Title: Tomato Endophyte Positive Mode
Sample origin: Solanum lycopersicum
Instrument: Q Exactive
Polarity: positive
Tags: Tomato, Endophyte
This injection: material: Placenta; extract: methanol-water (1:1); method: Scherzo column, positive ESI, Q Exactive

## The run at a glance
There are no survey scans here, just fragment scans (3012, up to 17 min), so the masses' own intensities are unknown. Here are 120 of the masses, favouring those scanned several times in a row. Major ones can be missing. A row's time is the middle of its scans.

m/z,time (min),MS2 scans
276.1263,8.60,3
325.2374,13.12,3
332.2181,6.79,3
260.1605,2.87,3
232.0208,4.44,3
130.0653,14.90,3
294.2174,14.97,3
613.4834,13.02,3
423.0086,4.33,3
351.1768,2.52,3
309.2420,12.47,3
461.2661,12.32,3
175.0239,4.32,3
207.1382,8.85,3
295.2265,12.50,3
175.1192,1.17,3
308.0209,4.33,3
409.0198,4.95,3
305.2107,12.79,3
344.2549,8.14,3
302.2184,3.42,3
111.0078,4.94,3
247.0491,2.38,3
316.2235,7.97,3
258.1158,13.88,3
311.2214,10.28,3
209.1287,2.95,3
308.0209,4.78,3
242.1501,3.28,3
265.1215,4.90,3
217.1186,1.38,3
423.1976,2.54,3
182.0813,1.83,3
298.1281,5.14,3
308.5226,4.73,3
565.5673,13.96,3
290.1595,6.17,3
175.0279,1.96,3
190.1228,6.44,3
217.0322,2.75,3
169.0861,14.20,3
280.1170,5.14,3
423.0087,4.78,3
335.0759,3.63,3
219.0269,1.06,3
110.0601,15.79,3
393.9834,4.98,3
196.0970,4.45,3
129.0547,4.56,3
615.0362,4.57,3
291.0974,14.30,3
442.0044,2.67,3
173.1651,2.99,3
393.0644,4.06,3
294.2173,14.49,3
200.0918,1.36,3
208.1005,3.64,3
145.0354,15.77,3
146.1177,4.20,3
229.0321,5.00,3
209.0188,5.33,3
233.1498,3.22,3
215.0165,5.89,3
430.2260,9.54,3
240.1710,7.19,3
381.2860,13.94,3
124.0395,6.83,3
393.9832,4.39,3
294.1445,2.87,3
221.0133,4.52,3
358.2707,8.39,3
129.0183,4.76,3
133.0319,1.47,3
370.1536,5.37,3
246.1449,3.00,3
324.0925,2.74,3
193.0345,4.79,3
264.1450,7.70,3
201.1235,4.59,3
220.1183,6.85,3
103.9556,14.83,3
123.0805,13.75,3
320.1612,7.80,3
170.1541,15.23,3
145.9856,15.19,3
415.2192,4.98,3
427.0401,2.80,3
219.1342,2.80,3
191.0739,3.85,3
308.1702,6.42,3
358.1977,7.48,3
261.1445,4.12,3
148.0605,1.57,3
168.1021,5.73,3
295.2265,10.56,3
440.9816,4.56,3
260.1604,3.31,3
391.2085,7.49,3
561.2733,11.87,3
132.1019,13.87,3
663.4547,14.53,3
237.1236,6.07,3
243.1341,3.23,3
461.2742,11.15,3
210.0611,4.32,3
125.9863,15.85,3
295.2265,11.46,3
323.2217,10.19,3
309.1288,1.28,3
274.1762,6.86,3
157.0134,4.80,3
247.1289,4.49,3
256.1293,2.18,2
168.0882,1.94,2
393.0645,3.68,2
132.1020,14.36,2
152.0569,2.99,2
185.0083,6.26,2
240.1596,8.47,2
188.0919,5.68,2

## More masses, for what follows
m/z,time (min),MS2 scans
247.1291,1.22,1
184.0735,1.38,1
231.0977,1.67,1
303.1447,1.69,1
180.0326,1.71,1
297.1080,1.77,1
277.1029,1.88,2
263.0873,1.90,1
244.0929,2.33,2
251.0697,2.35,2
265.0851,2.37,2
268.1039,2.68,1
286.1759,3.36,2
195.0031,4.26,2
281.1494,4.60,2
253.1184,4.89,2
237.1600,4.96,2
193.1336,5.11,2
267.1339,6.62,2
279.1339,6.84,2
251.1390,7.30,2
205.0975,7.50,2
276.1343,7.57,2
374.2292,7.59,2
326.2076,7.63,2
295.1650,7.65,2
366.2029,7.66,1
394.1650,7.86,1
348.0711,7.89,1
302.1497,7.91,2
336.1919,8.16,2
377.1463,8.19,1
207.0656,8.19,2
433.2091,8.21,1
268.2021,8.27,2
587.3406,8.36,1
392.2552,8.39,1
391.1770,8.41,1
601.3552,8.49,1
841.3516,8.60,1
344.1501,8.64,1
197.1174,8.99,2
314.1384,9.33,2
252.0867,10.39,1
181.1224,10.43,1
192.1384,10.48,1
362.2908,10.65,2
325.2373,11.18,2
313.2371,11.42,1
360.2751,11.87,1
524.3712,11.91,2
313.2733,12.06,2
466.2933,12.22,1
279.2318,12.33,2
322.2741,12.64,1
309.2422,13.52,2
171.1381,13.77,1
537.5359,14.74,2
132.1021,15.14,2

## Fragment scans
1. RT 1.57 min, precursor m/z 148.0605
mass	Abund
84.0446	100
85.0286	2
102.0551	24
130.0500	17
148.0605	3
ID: Neutral formula C5H9NO4 ([M+H]+); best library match glutamic acid, SMILES NC(CCC(=O)O)C(=O)O.
Fragment ions:
- 148.0605 C5H10NO4+ precursor
- 130.0500 C5H8NO3+ (loss of H2O)
- 102.0551 C4H8NO2+ (loss of CH2O2)
- 85.0286 C4H5O2+ (loss of CH5NO2)
- 84.0446 C4H6NO+ (loss of CH2O2 + H2O)

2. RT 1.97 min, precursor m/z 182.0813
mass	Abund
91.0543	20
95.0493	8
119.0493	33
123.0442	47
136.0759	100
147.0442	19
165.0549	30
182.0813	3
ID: C9H11NO3, seen as [M+H]+. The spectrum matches Tyrosine, NC(Cc1ccc(O)cc1)C(=O)O (MSI level 2).
Fragment ions:
- 182.0813 C9H12NO3+ precursor
- 165.0549 C9H9O3+ (loss of NH3)
- 147.0442 C9H7O2+ (loss of H2O + NH3)
- 136.0759 C8H10NO+ (loss of CH2O2)
- 123.0442 C7H7O2+ (loss of C2H5NO)
- 119.0493 C8H7O+ (loss of CH5NO2)
- 95.0493 C6H7O+ (loss of C3H5NO2)
- 91.0543 C7H7+ (loss of C2H5NO3)

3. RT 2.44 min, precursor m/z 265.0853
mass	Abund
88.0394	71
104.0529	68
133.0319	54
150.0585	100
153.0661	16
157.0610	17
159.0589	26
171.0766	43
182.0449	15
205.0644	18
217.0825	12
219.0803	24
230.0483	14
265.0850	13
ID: Tentatively Asp-Met, CSCCC(NC(=O)C(N)CC(=O)O)C(=O)O or a related isomer (C9H16N2O5S, [M+H]+). Class: Carboxylic acids and derivatives.
Fragment ions:
- 265.0850 C9H17N2O5S+ precursor
- 230.0483 C9H12NO4S+ (loss of H2O + NH3)
- 219.0803 C8H15N2O3S+ (loss of CH2O2)
- 217.0825 C8H13N2O5+ (loss of CH4S)
- 205.0644 C7H13N2O3S+ (loss of C2H4O2)
- 182.0449 C8H8NO4+
- 171.0766 C7H11N2O3+ (loss of C2H6O2S)
- 159.0589 C6H11N2OS+
- 157.0610 C6H9N2O3+
- 153.0661 C7H9N2O2+
- 150.0585 C5H12NO2S+
- 133.0319 C5H9O2S+
- 104.0529 C4H10NS+
- 88.0394 C3H6NO2+

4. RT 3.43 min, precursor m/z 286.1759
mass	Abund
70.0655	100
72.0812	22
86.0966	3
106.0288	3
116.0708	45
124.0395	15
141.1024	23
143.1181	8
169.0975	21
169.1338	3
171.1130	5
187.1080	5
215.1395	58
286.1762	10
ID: Tentatively Ala-Pro-Val, CC(N)C(=O)N1CCCC1C(=O)NC(C(=O)O)C(C)C or a related isomer (C13H23N3O4, [M+H]+).
Fragment ions:
- 286.1762 C13H24N3O4+ precursor
- 215.1395 C10H19N2O3+ (loss of C3H5NO)
- 187.1080 C8H15N2O3+ (loss of C5H9NO)
- 171.1130 C8H15N2O2+
- 169.0975 C8H13N2O2+
- 143.1181 C7H15N2O+
- 141.1024 C7H13N2O+
- 124.0395 C6H6NO2+
- 116.0708 C5H10NO2+
- 72.0812 C4H10N+
- 70.0655 C4H8N+

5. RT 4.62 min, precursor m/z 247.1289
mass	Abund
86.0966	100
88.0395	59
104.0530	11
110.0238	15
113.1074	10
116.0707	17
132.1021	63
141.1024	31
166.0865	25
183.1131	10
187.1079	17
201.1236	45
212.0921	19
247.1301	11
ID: C10H18N2O5, seen as [M+H]+. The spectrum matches aspartylleucine, CC(C)CC(NC(=O)C(N)CC(=O)O)C(=O)O (MSI level 2). Regioisomers cannot be ruled out by MS2. Compound class: Organic acids and derivatives > Carboxylic acids and derivatives.
Fragment ions:
- 247.1301 C10H19N2O5+ precursor
- 212.0921 C10H14NO4+ (loss of H2O + NH3)
- 201.1236 C9H17N2O3+ (loss of CH2O2)
- 187.1079 C8H15N2O3+ (loss of C2H4O2)
- 183.1131 C9H15N2O2+ (loss of CH2O2 + H2O)
- 166.0865 C9H12NO2+
- 141.1024 C7H13N2O+
- 132.1021 C6H14NO2+
- 116.0707 C5H10NO2+
- 113.1074 C6H13N2+
- 110.0238 C5H4NO2+
- 88.0395 C3H6NO2+
- 86.0966 C5H12N+

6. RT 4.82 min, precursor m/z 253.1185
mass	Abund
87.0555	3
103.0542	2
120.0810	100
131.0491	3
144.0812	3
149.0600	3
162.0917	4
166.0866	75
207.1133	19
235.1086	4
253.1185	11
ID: [M+H]+ of C12H16N2O4. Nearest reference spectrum Ser-phe, NC(CO)C(=O)NC(Cc1ccccc1)C(=O)O; the fit is partial, so an isomer is as likely.
Fragment ions:
- 253.1185 C12H17N2O4+ precursor
- 235.1086 C12H15N2O3+ (loss of H2O)
- 207.1133 C11H15N2O2+ (loss of CH2O2)
- 166.0866 C9H12NO2+ (loss of C3H5NO2)
- 162.0917 C10H12NO+ (loss of C2H5NO3)
- 149.0600 C9H9O2+
- 144.0812 C10H10N+
- 131.0491 C9H7O+
- 120.0810 C8H10N+
- 87.0555 C3H7N2O+

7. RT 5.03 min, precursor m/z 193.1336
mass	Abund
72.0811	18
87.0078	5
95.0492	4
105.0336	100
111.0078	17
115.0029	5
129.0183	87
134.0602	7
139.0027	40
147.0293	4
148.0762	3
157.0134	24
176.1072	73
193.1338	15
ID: Likely Aminobutyl benzamide, NCCCCNC(=O)c1ccccc1 (C11H16N2O, [M+H]+). Class: Benzene and substituted derivatives.
Ranked candidates for C11H16N2O [M+H]+:
- Aminobutyl benzamide, NCCCCNC(=O)c1ccccc1, p=75%
- something else, p=25%
Fragment ions:
- 193.1338 C11H17N2O+ precursor
- 176.1072 C11H14NO+ (loss of NH3)
- 134.0602 C8H8NO+ (piece *CNC(=O)c1ccccc1)
- 105.0336 C7H5O+ benzoyl
- 72.0811 C4H10N+ (piece *CCCCN)

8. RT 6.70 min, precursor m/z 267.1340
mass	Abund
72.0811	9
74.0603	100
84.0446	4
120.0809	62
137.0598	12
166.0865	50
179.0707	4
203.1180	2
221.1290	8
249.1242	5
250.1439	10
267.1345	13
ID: H-Thr-Phe-OH, C13H18N2O4, [M+H]+, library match (level 2). SMILES CC(O)C(N)C(=O)NC(Cc1ccccc1)C(=O)O. (Carboxylic acids and derivatives).
Fragment ions:
- 267.1345 C13H19N2O4+ precursor
- 249.1242 C13H17N2O3+ (loss of H2O)
- 221.1290 C12H17N2O2+ (loss of CH2O2)
- 203.1180 C12H15N2O+ (loss of CH2O2 + H2O)
- 166.0865 C9H12NO2+ (piece *NC(Cc1ccccc1)C(=O)O)
- 137.0598 C8H9O2+
- 120.0809 C8H10N+ phenylalanine immonium
- 84.0446 C4H6NO+
- 74.0603 C3H8NO+
- 72.0811 C4H10N+

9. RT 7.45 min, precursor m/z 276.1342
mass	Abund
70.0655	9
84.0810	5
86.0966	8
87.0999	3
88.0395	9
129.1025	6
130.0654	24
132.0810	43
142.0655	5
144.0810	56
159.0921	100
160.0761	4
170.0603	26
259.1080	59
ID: Likely tryptophylalanine, CC(NC(=O)C(N)Cc1c[nH]c2ccccc12)C(=O)O or a close isomer (C14H17N3O3, [M+H]+). Class: Carboxylic acids and derivatives.
Fragment ions:
- 259.1080 C14H15N2O3+ (loss of NH3)
- 170.0603 C11H8NO+
- 159.0921 C10H11N2+
- 144.0810 C10H10N+
- 142.0655 C10H8N+
- 132.0810 C9H10N+
- 130.0654 C9H8N+
- 129.1025 C6H13N2O+
- 88.0395 C3H6NO2+
- 86.0966 C5H12N+
- 84.0810 C5H10N+
- 70.0655 C4H8N+

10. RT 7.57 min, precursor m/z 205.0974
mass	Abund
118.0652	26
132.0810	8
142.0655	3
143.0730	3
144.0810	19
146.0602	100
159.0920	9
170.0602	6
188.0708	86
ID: Level 2: Tryptophan | C11H12N2O2 | [M+H]+ | NC(Cc1c[nH]c2ccccc12)C(=O)O Could also be O=C(O)CNCc1c[nH]c2ccccc12.
Fragment ions:
- 188.0708 C11H10NO2+ (loss of NH3)
- 170.0602 C11H8NO+ (loss of H2O + NH3)
- 159.0920 C10H11N2+ (loss of CH2O2)
- 146.0602 C9H8NO+ (loss of C2H5NO)
- 144.0810 C10H10N+ (loss of CH3NO2)
- 142.0655 C10H8N+ (loss of CH5NO2)
- 132.0810 C9H10N+ (loss of C2H3NO2)
- 118.0652 C8H8N+ (loss of C3H5NO2)

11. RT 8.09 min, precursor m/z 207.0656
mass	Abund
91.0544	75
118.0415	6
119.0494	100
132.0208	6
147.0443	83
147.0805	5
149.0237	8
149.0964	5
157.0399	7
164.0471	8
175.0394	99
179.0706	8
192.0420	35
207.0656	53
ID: [M+H-H2O]+ of Sinapic acid (C11H12O5); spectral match. c1(O)c(OC)cc(C=CC(=O)O)cc1OC.
Fragment ions:
- 207.0656 C11H11O4+ precursor
- 192.0420 C10H8O4+•
- 179.0706 C10H11O3+ (loss of CO)
- 175.0394 C10H7O3+ (loss of CH4O)
- 149.0237 C8H5O3+ (loss of C3H6O)
- 147.0443 C9H7O2+ coumaroyl acylium
- 119.0494 C8H7O+ (loss of C3H4O3)
- 91.0544 C7H7+ benzyl/tropylium

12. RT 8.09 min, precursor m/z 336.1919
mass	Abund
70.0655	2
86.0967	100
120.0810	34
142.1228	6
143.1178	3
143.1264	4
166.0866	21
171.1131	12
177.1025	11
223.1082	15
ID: Tentatively Ile-Gly-Phe, CCC(C)C(N)C(=O)NCC(=O)NC(Cc1ccccc1)C(=O)O or a related isomer (C17H25N3O4, [M+H]+). Class: Polypeptides.
Fragment ions:
- 223.1082 C11H15N2O3+
- 177.1025 C10H13N2O+
- 171.1131 C8H15N2O2+
- 166.0866 C9H12NO2+
- 142.1228 C8H16NO+
- 120.0810 C8H10N+
- 86.0967 C5H12N+

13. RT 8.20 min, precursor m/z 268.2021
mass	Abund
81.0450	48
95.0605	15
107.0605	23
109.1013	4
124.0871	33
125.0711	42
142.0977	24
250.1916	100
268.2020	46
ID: Tentatively CCCCCCCC(=O)NC(CO)Cc1cnc[nH]1 (C14H25N3O2, [M+H]+).
Ranked candidates for C14H25N3O2 [M+H]+:
- CCCCCCCC(=O)NC(CO)Cc1cnc[nH]1, p=64%
- something else, p=36%
Fragment ions:
- 268.2020 C14H26N3O2+ precursor
- 250.1916 C14H24N3O+ (loss of H2O)
- 142.0977 C6H12N3O+
- 125.0711 C6H9N2O+
- 124.0871 C6H10N3+
- 107.0605 C6H7N2+
- 95.0605 C5H7N2+
- 81.0450 C4H5N2+

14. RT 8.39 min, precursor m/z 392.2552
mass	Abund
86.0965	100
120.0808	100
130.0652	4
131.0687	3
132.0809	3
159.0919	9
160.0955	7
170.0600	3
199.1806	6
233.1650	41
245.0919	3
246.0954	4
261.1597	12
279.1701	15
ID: Tentatively Phe-Leu-Ile, CCC(C)C(NC(=O)C(CC(C)C)NC(=O)C(N)Cc1ccccc1)C(=O)O or a related isomer (C21H33N3O4, [M+H]+). Class: Polypeptides.
Fragment ions:
- 279.1701 C15H23N2O3+
- 261.1597 C15H21N2O2+
- 233.1650 C14H21N2O+
- 199.1806 C11H23N2O+
- 159.0919 C10H11N2+
- 130.0652 C9H8N+
- 120.0808 C8H10N+
- 86.0965 C5H12N+

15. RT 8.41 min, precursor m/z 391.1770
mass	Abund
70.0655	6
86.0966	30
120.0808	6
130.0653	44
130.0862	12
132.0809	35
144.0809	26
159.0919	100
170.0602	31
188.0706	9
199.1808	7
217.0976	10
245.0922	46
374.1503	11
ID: Putatively H-trp-trp-oh (C22H22N4O3, [M+H]+): NC(Cc1c[nH]c2ccccc12)C(=O)NC(Cc1c[nH]c2ccccc12)C(=O)O.
Fragment ions:
- 374.1503 C22H20N3O3+ (loss of NH3)
- 245.0922 C13H13N2O3+
- 217.0976 C12H13N2O2+
- 188.0706 C11H10NO2+ (piece *C(Cc1c[nH]c2ccccc12)C(=O)O)
- 170.0602 C11H8NO+
- 159.0919 C10H11N2+ tryptophan immonium
- 144.0809 C10H10N+
- 132.0809 C9H10N+ (piece *Cc1c[nH]c2ccccc12)
- 130.0653 C9H8N+ indolylmethyl (quinolinium)
- 120.0808 C8H10N+
- 86.0966 C5H12N+
- 70.0655 C4H8N+

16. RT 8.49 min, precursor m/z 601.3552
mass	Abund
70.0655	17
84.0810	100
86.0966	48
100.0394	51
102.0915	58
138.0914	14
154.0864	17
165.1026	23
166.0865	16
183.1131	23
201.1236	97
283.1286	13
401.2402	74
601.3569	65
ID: Neutral formula C27H48N6O9 ([M+H]+); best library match deferrioxamine E, SMILES O=C1CCC(=O)N(O)CCCCCNC(=O)CCC(=O)N(O)CCCCCNC(=O)CCC(=O)N(O)CCCCCN1. (Macrolactams).
Fragment ions:
- 601.3569 C27H49N6O9+ precursor
- 401.2402 C18H33N4O6+
- 283.1286 C13H19N2O5+
- 201.1236 C9H17N2O3+
- 183.1131 C9H15N2O2+
- 166.0865 C9H12NO2+
- 165.1026 C9H13N2O+
- 154.0864 C8H12NO2+
- 138.0914 C8H12NO+
- 102.0915 C5H12NO+
- 100.0394 C4H6NO2+
- 86.0966 C5H12N+
- 84.0810 C5H10N+
- 70.0655 C4H8N+

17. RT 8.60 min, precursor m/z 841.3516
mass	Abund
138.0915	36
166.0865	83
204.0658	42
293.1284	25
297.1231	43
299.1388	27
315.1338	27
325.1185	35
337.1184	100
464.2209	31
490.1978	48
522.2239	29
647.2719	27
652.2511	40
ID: Tentatively COC(=O)C1C(=O)c2c([nH]c(Cc3[nH]c(C=O)c(C)c3CCOC3OC(CO)C(O)C(O)C3O)c2C)C1c1[nH]c(CC2NC(=O)C(C(O)CO)=C2C)c(C)c1CCC(=O)O or a related isomer (C41H52N4O15, [M+H]+).
Fragment ions:
- 652.2511 C33H38N3O11+
- 522.2239 C28H32N3O7+
- 490.1978 C27H28N3O6+
- 337.1184 C19H17N2O4+
- 325.1185 C18H17N2O4+
- 315.1338 C17H19N2O4+
- 299.1388 C17H19N2O3+
- 297.1231 C17H17N2O3+
- 293.1284 C18H17N2O2+
- 204.0658 C11H10NO3+
- 166.0865 C9H12NO2+
- 138.0915 C8H12NO+

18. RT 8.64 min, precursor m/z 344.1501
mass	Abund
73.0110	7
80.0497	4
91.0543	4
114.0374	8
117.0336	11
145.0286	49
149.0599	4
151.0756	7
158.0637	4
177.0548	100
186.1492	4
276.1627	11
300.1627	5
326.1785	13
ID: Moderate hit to n-feruloyl-3-methoxytyramine, COc1cc(C=CC(O)=NCCc2ccc(O)c(OC)c2)ccc1O; C19H21NO5 as [M+H]+. The formula is firmer than the structure. Class: Cinnamic acids and derivatives.
Fragment ions:
- 177.0548 C10H9O3+
- 151.0756 C9H11O2+
- 149.0599 C9H9O2+
- 145.0286 C9H5O2+
- 117.0336 C8H5O+

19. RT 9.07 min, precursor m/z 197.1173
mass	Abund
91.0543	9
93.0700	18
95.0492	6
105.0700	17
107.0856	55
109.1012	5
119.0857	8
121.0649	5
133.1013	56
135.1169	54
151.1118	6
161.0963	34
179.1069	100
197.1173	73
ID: Putatively Loliolide (C11H16O3, [M+H]+): C1(=O)C=C2C(C)(C)CC(O)CC2(C)O1.
Fragment ions:
- 197.1173 C11H17O3+ precursor
- 179.1069 C11H15O2+ (loss of H2O)
- 161.0963 C11H13O+ (loss of 2 H2O)
- 151.1118 C10H15O+ (loss of CH2O2)
- 135.1169 C10H15+ (loss of CH2O3)
- 133.1013 C10H13+ (loss of CH2O2 + H2O)
- 121.0649 C8H9O+ (loss of C3H8O2)
- 119.0857 C9H11+ (loss of C2H6O3)
- 109.1012 C8H13+ (loss of C3H4O3)
- 107.0856 C8H11+ (loss of C3H6O3)
- 105.0700 C8H9+ (loss of C3H8O3)
- 95.0492 C6H7O+
- 93.0700 C7H9+
- 91.0543 C7H7+

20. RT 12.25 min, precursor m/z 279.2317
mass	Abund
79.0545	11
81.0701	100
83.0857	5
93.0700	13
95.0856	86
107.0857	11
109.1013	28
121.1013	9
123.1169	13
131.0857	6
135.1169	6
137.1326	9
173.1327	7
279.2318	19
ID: [M+H]+ of FA 18:3, C18H30O2; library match, given at the level the spectrum supports. Belongs to fatty acid.
Fragment ions:
- 279.2318 C18H31O2+ precursor
- 137.1326 C10H17+
- 135.1169 C10H15+
- 131.0857 C10H11+
- 123.1169 C9H15+
- 121.1013 C9H13+
- 109.1013 C8H13+
- 107.0857 C8H11+
- 95.0856 C7H11+
- 93.0700 C7H9+
- 83.0857 C6H11+
- 81.0701 C6H9+
- 79.0545 C6H7+

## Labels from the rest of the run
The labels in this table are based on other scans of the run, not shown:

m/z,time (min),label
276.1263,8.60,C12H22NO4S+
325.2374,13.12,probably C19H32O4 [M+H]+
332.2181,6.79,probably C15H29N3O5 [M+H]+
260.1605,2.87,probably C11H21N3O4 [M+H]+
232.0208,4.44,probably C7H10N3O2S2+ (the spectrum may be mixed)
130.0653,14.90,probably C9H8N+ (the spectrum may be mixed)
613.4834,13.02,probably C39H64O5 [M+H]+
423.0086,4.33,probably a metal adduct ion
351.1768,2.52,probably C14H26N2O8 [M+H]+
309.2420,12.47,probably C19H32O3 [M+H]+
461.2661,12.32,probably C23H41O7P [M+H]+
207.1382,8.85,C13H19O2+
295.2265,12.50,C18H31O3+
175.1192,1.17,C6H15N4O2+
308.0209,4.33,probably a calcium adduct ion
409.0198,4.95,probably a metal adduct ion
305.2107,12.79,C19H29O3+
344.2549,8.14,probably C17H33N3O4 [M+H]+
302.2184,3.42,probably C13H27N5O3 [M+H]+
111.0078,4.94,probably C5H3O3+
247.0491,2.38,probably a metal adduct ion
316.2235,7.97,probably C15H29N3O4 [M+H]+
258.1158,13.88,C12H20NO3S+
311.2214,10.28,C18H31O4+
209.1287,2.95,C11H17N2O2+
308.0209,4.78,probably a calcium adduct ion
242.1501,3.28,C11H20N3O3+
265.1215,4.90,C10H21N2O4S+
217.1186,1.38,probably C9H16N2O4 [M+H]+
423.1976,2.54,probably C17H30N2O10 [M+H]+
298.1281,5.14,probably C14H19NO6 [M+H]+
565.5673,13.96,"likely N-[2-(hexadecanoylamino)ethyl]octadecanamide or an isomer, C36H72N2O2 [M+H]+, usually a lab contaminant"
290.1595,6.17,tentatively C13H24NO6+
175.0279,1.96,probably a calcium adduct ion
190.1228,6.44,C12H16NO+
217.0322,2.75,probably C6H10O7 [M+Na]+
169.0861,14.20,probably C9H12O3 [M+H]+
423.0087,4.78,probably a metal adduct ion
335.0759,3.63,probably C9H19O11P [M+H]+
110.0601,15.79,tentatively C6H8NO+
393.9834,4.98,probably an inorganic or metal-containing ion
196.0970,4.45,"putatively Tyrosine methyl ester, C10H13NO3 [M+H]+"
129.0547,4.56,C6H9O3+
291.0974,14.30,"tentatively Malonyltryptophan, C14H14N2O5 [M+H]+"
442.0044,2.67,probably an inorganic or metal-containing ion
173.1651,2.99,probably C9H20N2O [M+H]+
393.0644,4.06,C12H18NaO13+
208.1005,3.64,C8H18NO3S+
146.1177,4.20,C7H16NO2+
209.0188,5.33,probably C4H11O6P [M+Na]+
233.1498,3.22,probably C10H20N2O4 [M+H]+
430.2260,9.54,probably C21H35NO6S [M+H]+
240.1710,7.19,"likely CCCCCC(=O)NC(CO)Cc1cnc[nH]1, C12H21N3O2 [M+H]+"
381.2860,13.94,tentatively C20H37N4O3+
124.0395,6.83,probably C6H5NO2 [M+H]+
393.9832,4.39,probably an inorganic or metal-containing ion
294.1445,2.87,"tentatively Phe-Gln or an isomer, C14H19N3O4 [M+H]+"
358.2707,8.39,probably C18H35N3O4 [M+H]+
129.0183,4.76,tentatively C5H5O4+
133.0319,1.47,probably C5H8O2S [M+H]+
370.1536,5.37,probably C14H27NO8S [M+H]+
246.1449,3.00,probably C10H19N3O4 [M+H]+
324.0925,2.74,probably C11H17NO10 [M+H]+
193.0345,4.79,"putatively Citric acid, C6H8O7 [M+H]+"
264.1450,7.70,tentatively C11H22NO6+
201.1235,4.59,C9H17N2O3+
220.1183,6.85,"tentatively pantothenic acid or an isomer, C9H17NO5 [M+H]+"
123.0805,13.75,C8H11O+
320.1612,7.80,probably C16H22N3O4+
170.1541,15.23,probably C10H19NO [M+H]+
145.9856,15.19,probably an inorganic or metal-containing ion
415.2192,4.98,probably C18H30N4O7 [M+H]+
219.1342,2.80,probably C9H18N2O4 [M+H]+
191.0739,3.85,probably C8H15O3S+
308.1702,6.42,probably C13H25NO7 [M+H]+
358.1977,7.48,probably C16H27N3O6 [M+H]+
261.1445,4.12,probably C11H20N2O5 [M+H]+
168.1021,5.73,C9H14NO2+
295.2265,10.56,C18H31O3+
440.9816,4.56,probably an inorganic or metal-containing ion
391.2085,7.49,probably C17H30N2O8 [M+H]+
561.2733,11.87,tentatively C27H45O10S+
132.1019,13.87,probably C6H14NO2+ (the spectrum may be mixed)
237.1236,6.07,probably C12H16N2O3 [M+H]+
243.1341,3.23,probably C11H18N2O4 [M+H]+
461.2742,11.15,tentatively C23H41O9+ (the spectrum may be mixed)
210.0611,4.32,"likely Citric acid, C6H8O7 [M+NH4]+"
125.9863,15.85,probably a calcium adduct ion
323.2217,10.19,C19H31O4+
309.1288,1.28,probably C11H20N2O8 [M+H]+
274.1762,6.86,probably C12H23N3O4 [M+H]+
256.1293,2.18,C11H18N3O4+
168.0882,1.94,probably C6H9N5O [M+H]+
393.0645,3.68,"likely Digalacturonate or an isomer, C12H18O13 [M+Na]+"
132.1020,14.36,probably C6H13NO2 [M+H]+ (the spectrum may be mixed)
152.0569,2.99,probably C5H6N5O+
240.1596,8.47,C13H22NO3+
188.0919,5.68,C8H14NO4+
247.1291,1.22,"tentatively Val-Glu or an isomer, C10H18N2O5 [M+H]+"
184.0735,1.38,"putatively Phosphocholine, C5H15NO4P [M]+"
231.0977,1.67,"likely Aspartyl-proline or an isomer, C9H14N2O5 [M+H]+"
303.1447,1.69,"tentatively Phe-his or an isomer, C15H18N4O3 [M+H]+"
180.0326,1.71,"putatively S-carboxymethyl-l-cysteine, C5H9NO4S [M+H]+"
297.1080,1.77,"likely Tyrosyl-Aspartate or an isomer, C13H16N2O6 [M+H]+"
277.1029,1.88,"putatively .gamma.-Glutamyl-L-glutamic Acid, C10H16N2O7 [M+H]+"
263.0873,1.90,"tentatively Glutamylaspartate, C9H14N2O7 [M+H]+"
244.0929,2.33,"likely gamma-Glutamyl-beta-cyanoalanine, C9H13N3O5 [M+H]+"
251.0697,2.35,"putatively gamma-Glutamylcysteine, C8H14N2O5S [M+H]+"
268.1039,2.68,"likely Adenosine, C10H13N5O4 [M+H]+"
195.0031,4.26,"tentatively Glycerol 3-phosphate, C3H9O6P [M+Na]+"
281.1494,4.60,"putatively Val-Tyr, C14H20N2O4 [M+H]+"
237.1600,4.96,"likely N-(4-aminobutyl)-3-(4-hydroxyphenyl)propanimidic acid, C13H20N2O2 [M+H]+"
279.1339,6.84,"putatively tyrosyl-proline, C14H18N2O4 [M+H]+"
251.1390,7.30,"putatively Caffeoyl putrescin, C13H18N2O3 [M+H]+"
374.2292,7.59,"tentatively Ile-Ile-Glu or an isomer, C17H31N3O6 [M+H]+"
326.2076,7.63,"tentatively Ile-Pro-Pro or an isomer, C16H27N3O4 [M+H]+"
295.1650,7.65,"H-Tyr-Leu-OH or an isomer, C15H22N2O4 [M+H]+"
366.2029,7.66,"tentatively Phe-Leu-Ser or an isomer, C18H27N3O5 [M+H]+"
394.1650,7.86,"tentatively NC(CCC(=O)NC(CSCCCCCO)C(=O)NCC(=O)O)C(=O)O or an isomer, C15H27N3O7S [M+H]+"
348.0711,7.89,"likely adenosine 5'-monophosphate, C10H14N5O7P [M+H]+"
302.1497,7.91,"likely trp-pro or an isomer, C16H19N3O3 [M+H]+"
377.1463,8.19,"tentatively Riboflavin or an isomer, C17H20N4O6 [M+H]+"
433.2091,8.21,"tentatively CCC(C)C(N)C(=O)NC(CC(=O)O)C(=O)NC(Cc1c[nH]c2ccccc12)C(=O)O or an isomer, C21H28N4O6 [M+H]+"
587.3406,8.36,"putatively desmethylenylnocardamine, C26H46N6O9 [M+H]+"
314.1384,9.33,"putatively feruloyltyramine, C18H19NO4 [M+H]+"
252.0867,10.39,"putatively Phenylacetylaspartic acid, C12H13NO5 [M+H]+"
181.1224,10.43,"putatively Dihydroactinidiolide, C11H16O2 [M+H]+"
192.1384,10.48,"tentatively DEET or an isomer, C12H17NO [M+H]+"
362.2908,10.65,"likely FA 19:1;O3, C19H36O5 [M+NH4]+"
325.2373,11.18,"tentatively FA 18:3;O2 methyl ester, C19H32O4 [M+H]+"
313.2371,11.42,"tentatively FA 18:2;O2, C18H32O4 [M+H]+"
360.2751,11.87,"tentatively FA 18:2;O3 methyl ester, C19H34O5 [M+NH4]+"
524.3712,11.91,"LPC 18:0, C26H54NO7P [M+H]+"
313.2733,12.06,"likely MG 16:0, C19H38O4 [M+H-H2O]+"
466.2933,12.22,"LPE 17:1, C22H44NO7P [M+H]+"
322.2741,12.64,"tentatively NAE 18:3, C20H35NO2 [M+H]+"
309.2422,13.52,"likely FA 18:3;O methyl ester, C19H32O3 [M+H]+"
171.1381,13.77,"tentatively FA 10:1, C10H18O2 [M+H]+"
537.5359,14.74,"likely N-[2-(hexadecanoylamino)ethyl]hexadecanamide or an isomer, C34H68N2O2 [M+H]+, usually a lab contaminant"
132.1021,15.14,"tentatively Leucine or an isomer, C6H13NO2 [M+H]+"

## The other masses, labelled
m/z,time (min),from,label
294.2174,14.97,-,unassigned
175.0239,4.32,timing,probably [M+H-H2O]+ of the molecule that gives 210.0611 (likely Citric acid)
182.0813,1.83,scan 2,"putatively Tyrosine, C9H11NO3 [M+H]+"
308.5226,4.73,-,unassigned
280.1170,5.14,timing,probably [M+H-H2O]+ of the molecule that gives 298.1281 (C14H19NO6)
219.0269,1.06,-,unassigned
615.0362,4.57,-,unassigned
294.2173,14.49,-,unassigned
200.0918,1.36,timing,probably [M+H-NH3]+ of the molecule that gives 217.1186 (C9H16N2O4)
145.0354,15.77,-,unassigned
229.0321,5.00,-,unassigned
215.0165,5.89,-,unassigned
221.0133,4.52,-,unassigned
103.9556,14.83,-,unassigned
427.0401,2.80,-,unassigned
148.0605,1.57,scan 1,"putatively glutamic acid, C5H9NO4 [M+H]+"
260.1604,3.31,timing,probably [M+NH4]+ of the molecule that gives 243.1341 (C11H18N2O4)
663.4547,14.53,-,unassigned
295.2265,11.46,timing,probably [M+H-H2O]+ of the molecule that gives 313.2371 (tentatively FA 18:2;O2)
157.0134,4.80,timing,probably [M+H-2H2O]+ of the molecule that gives 193.0345 (putatively Citric acid)
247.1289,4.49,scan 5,"putatively aspartylleucine or an isomer, C10H18N2O5 [M+H]+"
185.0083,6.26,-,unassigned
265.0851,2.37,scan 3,"tentatively Asp-Met or an isomer, C9H16N2O5S [M+H]+"
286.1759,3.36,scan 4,"tentatively Ala-Pro-Val or an isomer, C13H23N3O4 [M+H]+"
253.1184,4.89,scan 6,"tentatively Ser-phe or an isomer, C12H16N2O4 [M+H]+"
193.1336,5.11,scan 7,"likely Aminobutyl benzamide, C11H16N2O [M+H]+"
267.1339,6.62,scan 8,"putatively H-Thr-Phe-OH, C13H18N2O4 [M+H]+"
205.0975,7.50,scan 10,"putatively Tryptophan or an isomer, C11H12N2O2 [M+H]+"
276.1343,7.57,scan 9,"likely tryptophylalanine or an isomer, C14H17N3O3 [M+H]+"
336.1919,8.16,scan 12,"tentatively Ile-Gly-Phe or an isomer, C17H25N3O4 [M+H]+"
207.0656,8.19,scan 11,"putatively Sinapic acid, C11H12O5 [M+H-H2O]+"
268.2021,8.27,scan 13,"tentatively CCCCCCCC(=O)NC(CO)Cc1cnc[nH]1, C14H25N3O2 [M+H]+"
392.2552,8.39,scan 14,"tentatively Phe-Leu-Ile or an isomer, C21H33N3O4 [M+H]+"
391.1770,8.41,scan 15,"putatively H-trp-trp-oh, C22H22N4O3 [M+H]+"
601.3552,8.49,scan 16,"putatively deferrioxamine E, C27H48N6O9 [M+H]+"
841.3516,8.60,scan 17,"tentatively COC(=O)C1C(=O)c2c([nH]c(Cc3[nH]c(C=O)c(C)c3CCOC3OC(CO)C(O)C(O)C3O)c2C)C1c1[nH]c(CC2NC(=O)C(C(O)CO)=C2C)c(C)c1CCC(=O)O or an isomer, C41H52N4O15 [M+H]+"
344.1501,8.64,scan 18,"tentatively n-feruloyl-3-methoxytyramine or an isomer, C19H21NO5 [M+H]+"
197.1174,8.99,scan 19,"putatively Loliolide, C11H16O3 [M+H]+"
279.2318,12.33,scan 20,"putatively FA 18:3, C18H30O2 [M+H]+"

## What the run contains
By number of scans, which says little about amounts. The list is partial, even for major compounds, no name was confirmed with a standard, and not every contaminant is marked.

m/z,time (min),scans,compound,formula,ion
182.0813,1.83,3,putatively Tyrosine,C9H11NO3,[M+H]+
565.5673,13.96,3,"likely N-[2-(hexadecanoylamino)ethyl]octadecanamide or an isomer, usually a lab contaminant",C36H72N2O2,[M+H]+
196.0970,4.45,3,putatively Tyrosine methyl ester,C10H13NO3,[M+H]+
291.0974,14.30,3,tentatively Malonyltryptophan,C14H14N2O5,[M+H]+
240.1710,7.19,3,likely CCCCCC(=O)NC(CO)Cc1cnc[nH]1,C12H21N3O2,[M+H]+
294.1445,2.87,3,tentatively Phe-Gln or an isomer,C14H19N3O4,[M+H]+
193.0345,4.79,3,putatively Citric acid,C6H8O7,[M+H]+
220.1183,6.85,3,tentatively pantothenic acid or an isomer,C9H17NO5,[M+H]+
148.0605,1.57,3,putatively glutamic acid,C5H9NO4,[M+H]+
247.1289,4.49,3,putatively aspartylleucine or an isomer,C10H18N2O5,[M+H]+
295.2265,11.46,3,tentatively FA 18:2;O2,C18H32O4,probably [M+H-H2O]+
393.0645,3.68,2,likely Digalacturonate or an isomer,C12H18O13,[M+Na]+
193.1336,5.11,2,likely Aminobutyl benzamide,C11H16N2O,[M+H]+
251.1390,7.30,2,putatively Caffeoyl putrescin,C13H18N2O3,[M+H]+
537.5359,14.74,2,"likely N-[2-(hexadecanoylamino)ethyl]hexadecanamide or an isomer, usually a lab contaminant",C34H68N2O2,[M+H]+
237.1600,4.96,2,likely N-(4-aminobutyl)-3-(4-hydroxyphenyl)propanimidic acid,C13H20N2O2,[M+H]+
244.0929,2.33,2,likely gamma-Glutamyl-beta-cyanoalanine,C9H13N3O5,[M+H]+
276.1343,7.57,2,likely tryptophylalanine or an isomer,C14H17N3O3,[M+H]+
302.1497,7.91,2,likely trp-pro or an isomer,C16H19N3O3,[M+H]+
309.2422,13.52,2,likely FA 18:3;O methyl ester,C19H32O3,[M+H]+
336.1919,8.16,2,tentatively Ile-Gly-Phe or an isomer,C17H25N3O4,[M+H]+
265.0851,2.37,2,tentatively Asp-Met or an isomer,C9H16N2O5S,[M+H]+
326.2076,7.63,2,tentatively Ile-Pro-Pro or an isomer,C16H27N3O4,[M+H]+
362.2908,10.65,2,likely FA 19:1;O3,C19H36O5,[M+NH4]+
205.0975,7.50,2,putatively Tryptophan or an isomer,C11H12N2O2,[M+H]+
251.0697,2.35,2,putatively gamma-Glutamylcysteine,C8H14N2O5S,[M+H]+
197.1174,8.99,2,putatively Loliolide,C11H16O3,[M+H]+
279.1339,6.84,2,putatively tyrosyl-proline,C14H18N2O4,[M+H]+
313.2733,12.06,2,likely MG 16:0,C19H38O4,[M+H-H2O]+
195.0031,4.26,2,tentatively Glycerol 3-phosphate,C3H9O6P,[M+Na]+
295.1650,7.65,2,H-Tyr-Leu-OH or an isomer,C15H22N2O4,[M+H]+
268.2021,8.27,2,tentatively CCCCCCCC(=O)NC(CO)Cc1cnc[nH]1,C14H25N3O2,[M+H]+
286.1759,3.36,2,tentatively Ala-Pro-Val or an isomer,C13H23N3O4,[M+H]+
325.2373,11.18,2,tentatively FA 18:3;O2 methyl ester,C19H32O4,[M+H]+
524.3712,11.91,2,LPC 18:0,C26H54NO7P,[M+H]+
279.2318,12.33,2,putatively FA 18:3,C18H30O2,[M+H]+
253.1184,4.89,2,tentatively Ser-phe or an isomer,C12H16N2O4,[M+H]+
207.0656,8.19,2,putatively Sinapic acid,C11H12O5,[M+H-H2O]+
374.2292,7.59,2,tentatively Ile-Ile-Glu or an isomer,C17H31N3O6,[M+H]+
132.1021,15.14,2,tentatively Leucine or an isomer,C6H13NO2,[M+H]+
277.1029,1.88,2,putatively .gamma.-Glutamyl-L-glutamic Acid,C10H16N2O7,[M+H]+
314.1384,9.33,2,putatively feruloyltyramine,C18H19NO4,[M+H]+
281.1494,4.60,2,putatively Val-Tyr,C14H20N2O4,[M+H]+
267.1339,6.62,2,putatively H-Thr-Phe-OH,C13H18N2O4,[M+H]+
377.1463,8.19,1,tentatively Riboflavin or an isomer,C17H20N4O6,[M+H]+
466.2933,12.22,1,LPE 17:1,C22H44NO7P,[M+H]+
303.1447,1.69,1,tentatively Phe-his or an isomer,C15H18N4O3,[M+H]+
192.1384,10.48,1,tentatively DEET or an isomer,C12H17NO,[M+H]+
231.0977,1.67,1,likely Aspartyl-proline or an isomer,C9H14N2O5,[M+H]+
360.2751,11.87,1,tentatively FA 18:2;O3 methyl ester,C19H34O5,[M+NH4]+
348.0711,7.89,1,likely adenosine 5'-monophosphate,C10H14N5O7P,[M+H]+
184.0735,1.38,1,putatively Phosphocholine,C5H15NO4P,[M]+
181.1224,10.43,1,putatively Dihydroactinidiolide,C11H16O2,[M+H]+
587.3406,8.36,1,putatively desmethylenylnocardamine,C26H46N6O9,[M+H]+
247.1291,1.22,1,tentatively Val-Glu or an isomer,C10H18N2O5,[M+H]+
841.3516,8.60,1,tentatively COC(=O)C1C(=O)c2c([nH]c(Cc3[nH]c(C=O)c(C)c3CCOC3OC(CO)C(O)C(O)C3O)c2C)C1c1[nH]c(CC2NC(=O)C(C(O)CO)=C2C)c(C)c1CCC(=O)O or an isomer,C41H52N4O15,[M+H]+
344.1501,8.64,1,tentatively n-feruloyl-3-methoxytyramine or an isomer,C19H21NO5,[M+H]+
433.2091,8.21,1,tentatively CCC(C)C(N)C(=O)NC(CC(=O)O)C(=O)NC(Cc1c[nH]c2ccccc12)C(=O)O or an isomer,C21H28N4O6,[M+H]+
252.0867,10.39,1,putatively Phenylacetylaspartic acid,C12H13NO5,[M+H]+
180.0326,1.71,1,putatively S-carboxymethyl-l-cysteine,C5H9NO4S,[M+H]+
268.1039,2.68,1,likely Adenosine,C10H13N5O4,[M+H]+
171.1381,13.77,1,tentatively FA 10:1,C10H18O2,[M+H]+
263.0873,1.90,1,tentatively Glutamylaspartate,C9H14N2O7,[M+H]+
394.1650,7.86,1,tentatively NC(CCC(=O)NC(CSCCCCCO)C(=O)NCC(=O)O)C(=O)O or an isomer,C15H27N3O7S,[M+H]+
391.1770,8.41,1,putatively H-trp-trp-oh,C22H22N4O3,[M+H]+
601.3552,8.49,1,putatively deferrioxamine E,C27H48N6O9,[M+H]+
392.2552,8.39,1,tentatively Phe-Leu-Ile or an isomer,C21H33N3O4,[M+H]+
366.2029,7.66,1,tentatively Phe-Leu-Ser or an isomer,C18H27N3O5,[M+H]+
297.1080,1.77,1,likely Tyrosyl-Aspartate or an isomer,C13H16N2O6,[M+H]+
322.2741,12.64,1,tentatively NAE 18:3,C20H35NO2,[M+H]+